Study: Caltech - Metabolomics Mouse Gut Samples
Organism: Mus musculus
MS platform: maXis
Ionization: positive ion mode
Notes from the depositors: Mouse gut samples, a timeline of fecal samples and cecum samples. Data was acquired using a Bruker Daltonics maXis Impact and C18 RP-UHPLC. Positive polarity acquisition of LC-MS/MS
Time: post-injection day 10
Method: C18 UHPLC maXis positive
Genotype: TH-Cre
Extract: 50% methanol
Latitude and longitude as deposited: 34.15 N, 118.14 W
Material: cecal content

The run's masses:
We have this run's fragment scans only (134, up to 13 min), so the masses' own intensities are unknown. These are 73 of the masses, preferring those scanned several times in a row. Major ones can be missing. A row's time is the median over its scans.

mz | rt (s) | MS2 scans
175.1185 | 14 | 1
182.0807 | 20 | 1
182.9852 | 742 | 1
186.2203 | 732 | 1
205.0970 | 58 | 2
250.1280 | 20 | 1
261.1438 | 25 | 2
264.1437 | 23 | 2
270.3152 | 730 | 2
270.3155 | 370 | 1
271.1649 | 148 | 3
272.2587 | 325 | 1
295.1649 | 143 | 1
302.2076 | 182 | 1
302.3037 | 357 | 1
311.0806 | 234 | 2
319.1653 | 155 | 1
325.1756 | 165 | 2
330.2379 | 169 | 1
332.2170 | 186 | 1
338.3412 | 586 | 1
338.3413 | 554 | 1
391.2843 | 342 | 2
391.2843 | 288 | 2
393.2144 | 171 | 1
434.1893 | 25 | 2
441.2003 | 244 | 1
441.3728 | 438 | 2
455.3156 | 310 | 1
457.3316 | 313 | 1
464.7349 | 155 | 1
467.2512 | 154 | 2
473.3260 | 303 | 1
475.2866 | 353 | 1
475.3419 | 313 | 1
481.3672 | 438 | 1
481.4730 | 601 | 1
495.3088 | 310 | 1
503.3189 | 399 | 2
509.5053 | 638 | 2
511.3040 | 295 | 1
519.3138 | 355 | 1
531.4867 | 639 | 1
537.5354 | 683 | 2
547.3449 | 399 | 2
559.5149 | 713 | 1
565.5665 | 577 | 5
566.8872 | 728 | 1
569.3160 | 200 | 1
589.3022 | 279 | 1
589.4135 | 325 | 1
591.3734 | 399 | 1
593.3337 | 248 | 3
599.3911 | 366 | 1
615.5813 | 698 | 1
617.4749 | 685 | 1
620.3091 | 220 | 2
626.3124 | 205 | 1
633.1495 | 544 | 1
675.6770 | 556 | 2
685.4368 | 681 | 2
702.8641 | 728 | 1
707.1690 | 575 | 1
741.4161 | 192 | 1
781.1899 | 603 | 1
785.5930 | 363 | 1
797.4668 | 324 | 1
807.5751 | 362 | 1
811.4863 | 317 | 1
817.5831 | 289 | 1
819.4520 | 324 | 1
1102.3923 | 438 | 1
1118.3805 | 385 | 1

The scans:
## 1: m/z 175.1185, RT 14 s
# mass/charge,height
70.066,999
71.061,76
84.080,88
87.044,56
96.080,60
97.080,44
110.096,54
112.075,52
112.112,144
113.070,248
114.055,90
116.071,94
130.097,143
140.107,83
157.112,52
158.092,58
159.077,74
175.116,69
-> Likely Arginine, NC(N)=NCCCC(N)C(=O)O (C6H14N4O2, [M+H]+).

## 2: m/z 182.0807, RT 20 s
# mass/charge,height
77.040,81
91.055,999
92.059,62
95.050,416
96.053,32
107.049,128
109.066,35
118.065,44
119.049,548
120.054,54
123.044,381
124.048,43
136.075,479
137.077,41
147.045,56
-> Level 2: Tyrosine | C9H11NO3 | [M+H]+ | NC(Cc1ccc(O)cc1)C(=O)O. Belongs to Carboxylic acids and derivatives.
Peak assignments:
147.045 = C9H7O2+ loss of H2O + NH3
136.075 = C8H10NO+ tyrosine immonium
123.044 = C7H7O2+ loss of C2H5NO
119.049 = C8H7O+ loss of CH5NO2
107.049 = C7H7O+ hydroxybenzyl
95.050 = C6H7O+ (piece *c1ccc(O)cc1)
91.055 = C7H7+ benzyl/tropylium

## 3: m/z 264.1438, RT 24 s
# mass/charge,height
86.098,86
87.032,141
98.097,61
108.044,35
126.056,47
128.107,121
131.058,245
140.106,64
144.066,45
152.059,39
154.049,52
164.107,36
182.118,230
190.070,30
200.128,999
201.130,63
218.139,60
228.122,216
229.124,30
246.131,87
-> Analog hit: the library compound | CC(C)(C)C(N)C(=O)OCC(=O)C(O)C(O)C(O)CO | [M+H]+ | delta -30.0106 | -CH2O. Likely C11H21NO6, observed as [M+H]+. The formula is firmer than the structure.
Peak assignments:
228.122 = C11H18NO4+ loss of 2 H2O
218.139 = C10H20NO4+ loss of CH2O2
200.128 = C10H18NO3+ loss of CH2O2 + H2O
182.118 = C10H16NO2+
164.107 = C10H14NO+
128.107 = C7H14NO+
126.056 = C6H8NO2+
98.097 = C6H12N+

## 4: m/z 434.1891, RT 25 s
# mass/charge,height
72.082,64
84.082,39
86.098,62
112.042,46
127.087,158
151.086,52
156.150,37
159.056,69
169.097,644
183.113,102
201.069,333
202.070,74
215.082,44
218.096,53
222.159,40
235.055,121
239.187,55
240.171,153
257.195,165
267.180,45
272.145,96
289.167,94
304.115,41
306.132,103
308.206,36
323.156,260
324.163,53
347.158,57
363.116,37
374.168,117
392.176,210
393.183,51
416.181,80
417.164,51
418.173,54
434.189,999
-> Ion C17H32N5O4S2+, likely [M+H]+ of C17H31N5O4S2; structure open. Likely class: Carboxylic acids and derivatives.
Peak assignments:
434.189 = C17H32N5O4S2+ precursor
417.164 = C17H29N4O4S2+ loss of NH3
374.168 = C15H28N5O2S2+ loss of C2H4O2
363.116 = C13H23N4O4S2+ loss of C4H9N
323.156 = C12H27N4O2S2+
304.115 = C12H22N3O2S2+
267.180 = C13H23N4O2+
240.171 = C12H22N3O2+
239.187 = C12H23N4O+
222.159 = C12H20N3O+
215.082 = C12H11N2O2+
183.113 = C9H15N2O2+
169.097 = C8H13N2O2+
159.056 = C9H7N2O+
156.150 = C8H18N3+
151.086 = C8H11N2O+
127.087 = C6H11N2O+
84.082 = C5H10N+

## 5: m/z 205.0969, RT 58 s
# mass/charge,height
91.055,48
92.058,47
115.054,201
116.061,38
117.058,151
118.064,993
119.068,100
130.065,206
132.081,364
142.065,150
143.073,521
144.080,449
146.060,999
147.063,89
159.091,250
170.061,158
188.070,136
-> [M+H]+ of Tryptophan (C11H12N2O2); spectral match. NC(Cc1c[nH]c2ccccc12)C(=O)O.
Peak assignments:
188.070 = C11H10NO2+ loss of NH3
159.091 = C10H11N2+ tryptophan immonium
146.060 = C9H8NO+ loss of C2H5NO
143.073 = C10H9N+•
142.065 = C10H8N+ loss of CH5NO2
132.081 = C9H10N+ (piece *Cc1c[nH]c2ccccc12)
130.065 = C9H8N+ indolylmethyl (quinolinium)
118.064 = C8H8N+ (piece *c1c[nH]c2ccccc12)
115.054 = C9H7+ loss of C2H6N2O2

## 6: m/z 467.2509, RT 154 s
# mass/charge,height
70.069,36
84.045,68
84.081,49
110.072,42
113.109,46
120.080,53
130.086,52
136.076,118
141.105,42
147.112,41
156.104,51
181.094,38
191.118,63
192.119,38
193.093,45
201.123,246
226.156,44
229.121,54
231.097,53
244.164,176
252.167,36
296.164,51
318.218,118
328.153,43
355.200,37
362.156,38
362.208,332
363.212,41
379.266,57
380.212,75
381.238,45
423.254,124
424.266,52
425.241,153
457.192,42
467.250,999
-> Ion C22H35N4O7+, likely [M+H]+ of C22H34N4O7; structure open. This scan alone may not settle the call.
Candidates for C22H34N4O7 [M+H]+, with the chance of each:
0.22 CC(=O)NC(CCCCN=c1ccn(CCCCC(NC(C)=O)C(=O)O)c(C)c1O)C(=O)O
0.78 something else
Peak assignments:
467.250 = C22H35N4O7+ precursor
381.238 = C20H33N2O5+ loss of C2H2N2O2
362.208 = C19H28N3O4+
355.200 = C21H27N2O3+
328.153 = C19H22NO4+
318.218 = C18H28N3O2+
296.164 = C19H22NO2+
231.097 = C9H15N2O5+
229.121 = C13H15N3O+•
201.123 = C9H17N2O3+
193.093 = C5H13N4O4+
191.118 = C11H15N2O+
147.112 = C6H15N2O2+
136.076 = C8H10NO+
130.086 = C6H12NO2+
120.080 = C8H10N+
110.072 = C5H8N3+
84.081 = C5H10N+
84.045 = C4H6NO+

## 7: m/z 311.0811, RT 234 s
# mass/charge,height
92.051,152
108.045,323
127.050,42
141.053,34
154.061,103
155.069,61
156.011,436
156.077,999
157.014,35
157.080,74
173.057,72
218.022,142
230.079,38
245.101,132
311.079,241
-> Likely Sulfadimethoxine, COc1cc(NS(=O)(=O)c2ccc(N)cc2)nc(OC)n1 (C12H14N4O4S, [M+H]+). Likely class: Benzene and substituted derivatives.
Candidates for C12H14N4O4S [M+H]+, with the chance of each:
0.79 Sulfadimethoxine, COc1cc(NS(=O)(=O)c2ccc(N)cc2)nc(OC)n1
0.09 sulphamoprine, COc1cc(OC)nc(NS(=O)(=O)c2ccc(N)cc2)n1
0.05 Sulfadoxine, COc1ncnc(NS(=O)(=O)c2ccc(N)cc2)c1OC
0.07 something else
Peak assignments:
311.079 = C12H15N4O4S+ precursor
218.022 = C6H8N3O4S+ (piece *S(=O)(=O)Nc1cc(OC)nc(OC)n1)
156.077 = C6H10N3O2+ (piece *Nc1cc(OC)nc(OC)n1)
156.011 = C6H6NO2S+ (piece *S(=O)(=O)c1ccc(N)cc1)
154.061 = C6H8N3O2+ (piece *Nc1cc(OC)nc(OC)n1)
127.050 = C5H7N2O2+
108.045 = C6H6NO+

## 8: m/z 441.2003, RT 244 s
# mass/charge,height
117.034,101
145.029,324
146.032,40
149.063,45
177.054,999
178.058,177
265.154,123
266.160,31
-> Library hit: Diferuloyl putrescine; C24H28N2O6; [M+H]+; COc1cc(C=CC(=O)NCCCCNC(=O)C=Cc2ccc(O)c(OC)c2)ccc1O.
Peak assignments:
265.154 = C14H21N2O3+ (piece *NCCCCNC(=O)C=Cc1ccc(O)c(OC)c1)
177.054 = C10H9O3+ feruloyl acylium
145.029 = C9H5O2+
117.034 = C8H5O+

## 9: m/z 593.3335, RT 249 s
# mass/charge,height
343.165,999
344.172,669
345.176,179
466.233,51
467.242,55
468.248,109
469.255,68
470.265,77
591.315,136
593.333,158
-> Ion C33H45N4O6+, likely [M+H]+ of C33H44N4O6; structure open. Likely class: Tetrapyrroles and derivatives.
Candidates for C33H44N4O6 [M+H]+, with the chance of each:
0.12 CCC1=C(C)C(=O)NC1CC1=NC(=Cc2[nH]c(CC3NC(=O)C(CC)C3C)c(C)c2CCC(=O)O)C(CCC(=O)O)=C1C (in silico)
0.04 CCC=C(C)C(Cc1[nH]c(C=C2N=C(CC3NC(=O)C(C)=C3CC)C(C)=C2CCC(=O)O)c(CCC(=O)O)c1C)NC=O
0.84 something else
Peak assignments:
593.333 = C33H45N4O6+ precursor
470.265 = C26H36N3O5+
468.248 = C26H34N3O5+
467.242 = C28H35O6+
466.233 = C26H32N3O5+
344.172 = C19H24N2O4+•
343.165 = C19H23N2O4+

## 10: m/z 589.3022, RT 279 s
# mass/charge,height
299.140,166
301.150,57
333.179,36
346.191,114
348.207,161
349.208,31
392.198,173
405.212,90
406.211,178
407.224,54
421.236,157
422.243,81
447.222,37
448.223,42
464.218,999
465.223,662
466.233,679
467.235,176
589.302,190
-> Ion C33H41N4O6+, likely [M+H]+ of C33H40N4O6; structure open. Likely class: Tetrapyrroles and derivatives.
Candidates for C33H40N4O6 [M+H]+, with the chance of each:
0.13 CC=C1C(=CC2=NC(=Cc3[nH]c(CC4NC(=O)C(CC)=C4C)c(C)c3CCC(=O)O)C(CCC(=O)O)=C2C)NC(=O)C1C (in silico)
0.87 something else
Peak assignments:
589.302 = C33H41N4O6+ precursor
466.233 = C26H32N3O5+
464.218 = C26H30N3O5+
448.223 = C26H30N3O4+
422.243 = C25H32N3O3+
421.236 = C27H33O4+
407.224 = C27H27N4+
406.211 = C24H28N3O3+
405.212 = C20H29N4O5+
348.207 = C22H26N3O+
346.191 = C22H24N3O+
301.150 = C12H21N4O5+
299.140 = C17H19N2O3+

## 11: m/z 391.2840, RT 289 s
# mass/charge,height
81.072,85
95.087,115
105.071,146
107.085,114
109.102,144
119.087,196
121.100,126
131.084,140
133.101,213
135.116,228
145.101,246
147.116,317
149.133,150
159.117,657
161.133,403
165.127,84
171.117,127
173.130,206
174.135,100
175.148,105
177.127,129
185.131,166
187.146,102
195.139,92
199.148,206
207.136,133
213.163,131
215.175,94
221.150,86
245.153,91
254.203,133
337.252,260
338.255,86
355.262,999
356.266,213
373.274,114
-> Ion C24H39O4+, likely [M+H]+ of C24H38O4; structure open. Likely class: Steroids and steroid derivatives.
Candidates, with the chance of each:
0.16 CC(CCC(=O)O)C1CCC2C3CC(=O)C4CC(O)CCC4(C)C3CCC12C as [M+H]+
0.06 3beta,7beta-Dihydroxychol-5-en-24-oic Acid, CC(CCC(=O)O)C1CCC2C3C(O)C=C4CC(O)CCC4(C)C3CCC12C as [M+H]+
0.04 Muricholic acid, CC(CCC(=O)O)C1CCC2C3C(O)C(O)C4CC(O)CCC4(C)C3CCC12C as [M+H-H2O]+
0.04 12alpha-hydroxy-3-oxo-5beta-cholan-24-oate, CC(CCC(=O)O)C1CCC2C3CCC4CC(=O)CCC4(C)C3CC(O)C12C as [M+H]+
0.70 something else
Peak assignments:
373.274 = C24H37O3+ loss of H2O
355.262 = C24H35O2+ loss of 2 H2O
337.252 = C24H33O+ loss of 3 H2O
254.203 = C19H26+•
245.153 = C16H21O2+
213.163 = C16H21+
199.148 = C15H19+
177.127 = C12H17O+
175.148 = C13H19+
171.117 = C13H15+
165.127 = C11H17O+
161.133 = C12H17+
159.117 = C12H15+
149.133 = C11H17+
147.116 = C11H15+
145.101 = C11H13+
135.116 = C10H15+
133.101 = C10H13+
121.100 = C9H13+
109.102 = C8H13+
107.085 = C8H11+
105.071 = C8H9+

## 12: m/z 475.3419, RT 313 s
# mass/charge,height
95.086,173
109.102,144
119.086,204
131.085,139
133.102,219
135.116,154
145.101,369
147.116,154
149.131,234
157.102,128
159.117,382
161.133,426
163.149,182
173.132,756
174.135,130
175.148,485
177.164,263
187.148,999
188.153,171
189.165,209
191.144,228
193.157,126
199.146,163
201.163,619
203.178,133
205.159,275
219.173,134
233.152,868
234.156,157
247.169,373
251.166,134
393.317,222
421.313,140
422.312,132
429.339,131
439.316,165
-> Ion C29H47O5+, likely [M+H]+ of C29H46O5; structure open.
Peak assignments:
393.317 = C28H41O+
247.169 = C16H23O2+
219.173 = C15H23O+
205.159 = C14H21O+
201.163 = C15H21+
191.144 = C13H19O+
189.165 = C14H21+
187.148 = C14H19+
177.164 = C13H21+
175.148 = C13H19+
173.132 = C13H17+
163.149 = C12H19+
161.133 = C12H17+
159.117 = C12H15+
157.102 = C12H13+
147.116 = C11H15+
145.101 = C11H13+
135.116 = C10H15+
133.102 = C10H13+
131.085 = C10H11+
119.086 = C9H11+
95.086 = C7H11+

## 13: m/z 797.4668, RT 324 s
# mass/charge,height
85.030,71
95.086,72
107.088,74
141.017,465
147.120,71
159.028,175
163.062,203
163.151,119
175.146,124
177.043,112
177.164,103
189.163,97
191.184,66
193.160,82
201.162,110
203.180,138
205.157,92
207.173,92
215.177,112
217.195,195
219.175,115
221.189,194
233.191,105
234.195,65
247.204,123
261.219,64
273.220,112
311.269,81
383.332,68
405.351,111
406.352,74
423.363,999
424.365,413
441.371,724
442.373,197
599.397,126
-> Tentatively Soyasaponin III, CC1(C)CC(O)C2(C)CCC3(C)C(=CCC4C5(C)CCC(OC6OC(C(=O)O)C(O)C(O)C6OC6OC(CO)C(O)C(O)C6O)C(C)(CO)C5CCC43C)C2C1 or a related isomer (C42H68O14, [M+H]+).
Peak assignments:
441.371 = C30H49O2+
423.363 = C30H47O+
405.351 = C30H45+
383.332 = C27H43O+
221.189 = C15H25O+
219.175 = C15H23O+
217.195 = C16H25+
207.173 = C14H23O+
203.180 = C15H23+
193.160 = C13H21O+
177.164 = C13H21+
159.028 = C6H7O5+
141.017 = C6H5O4+
95.086 = C7H11+

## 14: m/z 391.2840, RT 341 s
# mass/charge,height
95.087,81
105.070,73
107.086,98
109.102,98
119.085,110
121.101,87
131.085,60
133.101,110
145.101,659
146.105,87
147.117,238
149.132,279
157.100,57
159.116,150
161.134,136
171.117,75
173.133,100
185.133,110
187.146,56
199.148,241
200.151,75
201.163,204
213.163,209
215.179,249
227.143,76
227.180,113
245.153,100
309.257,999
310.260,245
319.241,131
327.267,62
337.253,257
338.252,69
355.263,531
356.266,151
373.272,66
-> Putatively 12-Ketolithocholic acid (C24H38O4, [M+H]+): CC(CCC(=O)O)C1CCC2C3CCC4CC(O)CCC4(C)C3CC(=O)C12C.
Peak assignments:
373.272 = C24H37O3+ loss of H2O
355.263 = C24H35O2+ loss of 2 H2O
337.253 = C24H33O+ loss of 3 H2O
327.267 = C23H35O+ loss of CH2O2 + H2O
319.241 = C24H31+
309.257 = C23H33+
245.153 = C16H21O2+
227.180 = C17H23+
215.179 = C16H23+
213.163 = C16H21+
201.163 = C15H21+
199.148 = C15H19+
185.133 = C14H17+
173.133 = C13H17+
171.117 = C13H15+
157.100 = C12H13+
149.132 = C11H17+
147.117 = C11H15+
145.101 = C11H13+
133.101 = C10H13+
131.085 = C10H11+
121.101 = C9H13+
119.085 = C9H11+
109.102 = C8H13+
107.086 = C8H11+
105.070 = C8H9+

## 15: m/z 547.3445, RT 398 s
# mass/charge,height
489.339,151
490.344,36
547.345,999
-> Ion C26H52NaO10+, likely [M+Na]+ of C26H52O10; structure open.
Candidates for C26H52O10 [M+Na]+, with the chance of each:
0.46 CCCCCCCCCCOCCOCCOCCOCCOCCOCCOCCOCC(=O)O
0.54 something else
Peak assignments:
547.345 = C26H52NaO10+ precursor
489.339 = C24H50NaO8+ loss of C2H2O2

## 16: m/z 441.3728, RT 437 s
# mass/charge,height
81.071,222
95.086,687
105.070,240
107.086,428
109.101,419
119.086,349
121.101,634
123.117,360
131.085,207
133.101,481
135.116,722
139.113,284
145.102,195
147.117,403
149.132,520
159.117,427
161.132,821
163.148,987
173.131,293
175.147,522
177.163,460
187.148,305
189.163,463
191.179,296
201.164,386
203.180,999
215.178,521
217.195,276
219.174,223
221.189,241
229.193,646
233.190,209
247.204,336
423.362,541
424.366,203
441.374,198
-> C30H48O2, seen as [M+H]+. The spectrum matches Soyaspongenol C, CC1(C)C=CC2(C)CCC3(C)C(=CCC4C5(C)CCC(O)C(C)(CO)C5CCC43C)C2C1 (MSI level 2). No standard was run, so an isomer is possible.
Peak assignments:
441.374 = C30H49O2+ precursor
423.362 = C30H47O+ loss of H2O
233.190 = C16H25O+
221.189 = C15H25O+
219.174 = C15H23O+
217.195 = C16H25+
203.180 = C15H23+
201.164 = C15H21+
191.179 = C14H23+
189.163 = C14H21+
187.148 = C14H19+
175.147 = C13H19+
163.148 = C12H19+
161.132 = C12H17+
159.117 = C12H15+
149.132 = C11H17+
147.117 = C11H15+
145.102 = C11H13+
135.116 = C10H15+
133.101 = C10H13+
131.085 = C10H11+
123.117 = C9H15+
121.101 = C9H13+
119.086 = C9H11+
109.101 = C8H13+
107.086 = C8H11+
105.070 = C8H9+
95.086 = C7H11+

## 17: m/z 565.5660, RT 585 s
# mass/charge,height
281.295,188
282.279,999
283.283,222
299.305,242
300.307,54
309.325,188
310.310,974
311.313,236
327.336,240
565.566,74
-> Likely N-[2-(hexadecanoylamino)ethyl]octadecanamide, CCCCCCCCCCCCCCCCCC(=O)NCCNC(=O)CCCCCCCCCCCCCCC or a close isomer (C36H72N2O2, [M+H]+). Likely class: Fatty Acyls.
Peak assignments:
565.566 = C36H73N2O2+ precursor
327.336 = C20H43N2O+
310.310 = C20H40NO+
309.325 = C20H41N2+
299.305 = C18H39N2O+
282.279 = C18H36NO+
281.295 = C18H37N2+

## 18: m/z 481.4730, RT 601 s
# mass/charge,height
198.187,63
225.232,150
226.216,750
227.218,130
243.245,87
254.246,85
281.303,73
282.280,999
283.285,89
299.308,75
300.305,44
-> Ion C30H61N2O2+, likely [M+H]+ of C30H60N2O2; structure open.
Candidates for C30H60N2O2 [M+H]+, with the chance of each:
0.18 CCCCCCCCCCCCCCCC(=O)NCCNC(=O)CCCCCCCCCCC (in silico)
0.82 something else
Peak assignments:
282.280 = C18H36NO+
226.216 = C14H28NO+
225.232 = C14H29N2+

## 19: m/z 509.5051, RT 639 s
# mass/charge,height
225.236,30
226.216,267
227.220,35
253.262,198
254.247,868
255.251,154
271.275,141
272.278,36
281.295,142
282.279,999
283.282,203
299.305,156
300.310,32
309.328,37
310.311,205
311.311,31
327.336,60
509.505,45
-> Tentatively N-[2-(tetradecanoylamino)ethyl]hexadecanamide, CCCCCCCCCCCCCCCC(=O)NCCNC(=O)CCCCCCCCCCCCC or a related isomer (C32H64N2O2, [M+H]+). Likely class: Fatty Acyls.
Peak assignments:
509.505 = C32H65N2O2+ precursor
327.336 = C20H43N2O+
310.311 = C20H40NO+
299.305 = C18H39N2O+
282.279 = C18H36NO+
281.295 = C18H37N2+
271.275 = C16H35N2O+
254.247 = C16H32NO+
226.216 = C14H28NO+

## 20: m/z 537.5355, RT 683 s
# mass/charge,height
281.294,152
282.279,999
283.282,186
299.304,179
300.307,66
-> Tentatively N-[2-(hexadecanoylamino)ethyl]hexadecanamide, CCCCCCCCCCCCCCCC(=O)NCCNC(=O)CCCCCCCCCCCCCCC or a related isomer (C34H68N2O2, [M+H]+). Likely class: Fatty Acyls.
Peak assignments:
282.279 = C18H36NO+
281.294 = C18H37N2+

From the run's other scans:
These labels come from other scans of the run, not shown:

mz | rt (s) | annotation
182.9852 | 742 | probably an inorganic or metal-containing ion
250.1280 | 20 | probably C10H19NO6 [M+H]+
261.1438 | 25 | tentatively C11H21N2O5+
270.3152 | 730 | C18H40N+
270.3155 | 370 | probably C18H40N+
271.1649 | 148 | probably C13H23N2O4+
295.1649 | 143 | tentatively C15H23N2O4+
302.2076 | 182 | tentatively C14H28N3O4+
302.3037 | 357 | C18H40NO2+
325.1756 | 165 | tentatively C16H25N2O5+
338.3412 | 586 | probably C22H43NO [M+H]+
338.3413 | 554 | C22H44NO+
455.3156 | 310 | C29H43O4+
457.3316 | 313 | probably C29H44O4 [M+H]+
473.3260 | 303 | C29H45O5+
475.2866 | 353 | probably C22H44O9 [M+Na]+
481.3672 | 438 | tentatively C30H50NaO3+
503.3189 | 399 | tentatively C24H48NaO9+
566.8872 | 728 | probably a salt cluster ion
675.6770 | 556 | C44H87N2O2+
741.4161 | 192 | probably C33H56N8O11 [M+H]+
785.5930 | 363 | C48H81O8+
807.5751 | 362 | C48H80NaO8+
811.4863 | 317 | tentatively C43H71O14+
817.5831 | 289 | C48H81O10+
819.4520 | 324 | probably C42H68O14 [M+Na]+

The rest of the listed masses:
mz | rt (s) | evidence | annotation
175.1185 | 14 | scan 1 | likely Arginine, C6H14N4O2 [M+H]+
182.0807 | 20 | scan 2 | putatively Tyrosine, C9H11NO3 [M+H]+
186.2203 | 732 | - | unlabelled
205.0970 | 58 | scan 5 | putatively Tryptophan, C11H12N2O2 [M+H]+
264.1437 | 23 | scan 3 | probably C11H21NO6 [M+H]+
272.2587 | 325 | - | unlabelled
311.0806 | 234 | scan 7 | likely Sulfadimethoxine, C12H14N4O4S [M+H]+, often an added standard
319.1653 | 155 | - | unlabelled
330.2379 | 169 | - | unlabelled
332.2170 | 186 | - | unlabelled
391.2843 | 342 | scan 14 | putatively 12-Ketolithocholic acid, C24H38O4 [M+H]+
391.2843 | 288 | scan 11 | probably C24H38O4 [M+H]+
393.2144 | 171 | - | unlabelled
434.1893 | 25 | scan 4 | probably C17H31N5O4S2 [M+H]+
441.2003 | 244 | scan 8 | putatively Diferuloyl putrescine, C24H28N2O6 [M+H]+
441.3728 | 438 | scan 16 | putatively Soyaspongenol C, C30H48O2 [M+H]+
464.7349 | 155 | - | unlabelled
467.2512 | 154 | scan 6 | probably C22H34N4O7 [M+H]+
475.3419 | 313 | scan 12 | probably C29H46O5 [M+H]+
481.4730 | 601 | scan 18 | probably C30H60N2O2 [M+H]+
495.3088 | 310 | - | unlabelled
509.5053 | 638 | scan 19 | tentatively N-[2-(tetradecanoylamino)ethyl]hexadecanamide or an isomer, C32H64N2O2 [M+H]+, usually a lab contaminant
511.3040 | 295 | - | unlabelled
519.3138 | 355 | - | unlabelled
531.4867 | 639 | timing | probably [M+Na]+ of the molecule that gives 509.5053 (C32H64N2O2), usually a lab contaminant
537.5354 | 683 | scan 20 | tentatively N-[2-(hexadecanoylamino)ethyl]hexadecanamide or an isomer, C34H68N2O2 [M+H]+, usually a lab contaminant
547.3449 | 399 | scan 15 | probably C26H52O10 [M+Na]+
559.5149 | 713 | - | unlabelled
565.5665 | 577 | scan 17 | likely N-[2-(hexadecanoylamino)ethyl]octadecanamide or an isomer, C36H72N2O2 [M+H]+, usually a lab contaminant
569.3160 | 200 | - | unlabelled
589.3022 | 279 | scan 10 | probably C33H40N4O6 [M+H]+
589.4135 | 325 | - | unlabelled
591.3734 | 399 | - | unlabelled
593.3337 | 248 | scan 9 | probably C33H44N4O6 [M+H]+
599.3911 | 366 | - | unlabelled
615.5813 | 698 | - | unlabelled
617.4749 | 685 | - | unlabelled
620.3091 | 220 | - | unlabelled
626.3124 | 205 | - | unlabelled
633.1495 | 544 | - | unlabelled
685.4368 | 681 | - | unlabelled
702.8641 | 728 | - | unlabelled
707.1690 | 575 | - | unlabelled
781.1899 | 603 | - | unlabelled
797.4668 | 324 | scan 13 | tentatively Soyasaponin III or an isomer, C42H68O14 [M+H]+
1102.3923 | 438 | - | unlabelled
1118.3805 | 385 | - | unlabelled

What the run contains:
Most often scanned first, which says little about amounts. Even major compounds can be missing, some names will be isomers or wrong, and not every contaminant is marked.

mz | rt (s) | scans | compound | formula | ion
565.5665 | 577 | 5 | likely N-[2-(hexadecanoylamino)ethyl]octadecanamide or an isomer, usually a lab contaminant | C36H72N2O2 | [M+H]+
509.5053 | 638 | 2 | tentatively N-[2-(tetradecanoylamino)ethyl]hexadecanamide or an isomer, usually a lab contaminant | C32H64N2O2 | [M+H]+
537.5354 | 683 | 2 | tentatively N-[2-(hexadecanoylamino)ethyl]hexadecanamide or an isomer, usually a lab contaminant | C34H68N2O2 | [M+H]+
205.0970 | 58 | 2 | putatively Tryptophan | C11H12N2O2 | [M+H]+
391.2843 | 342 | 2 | putatively 12-Ketolithocholic acid | C24H38O4 | [M+H]+
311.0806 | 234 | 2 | likely Sulfadimethoxine, often an added standard | C12H14N4O4S | [M+H]+
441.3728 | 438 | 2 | putatively Soyaspongenol C | C30H48O2 | [M+H]+
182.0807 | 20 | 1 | putatively Tyrosine | C9H11NO3 | [M+H]+
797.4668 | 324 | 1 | tentatively Soyasaponin III or an isomer | C42H68O14 | [M+H]+
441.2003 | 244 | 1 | putatively Diferuloyl putrescine | C24H28N2O6 | [M+H]+
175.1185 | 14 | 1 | likely Arginine | C6H14N4O2 | [M+H]+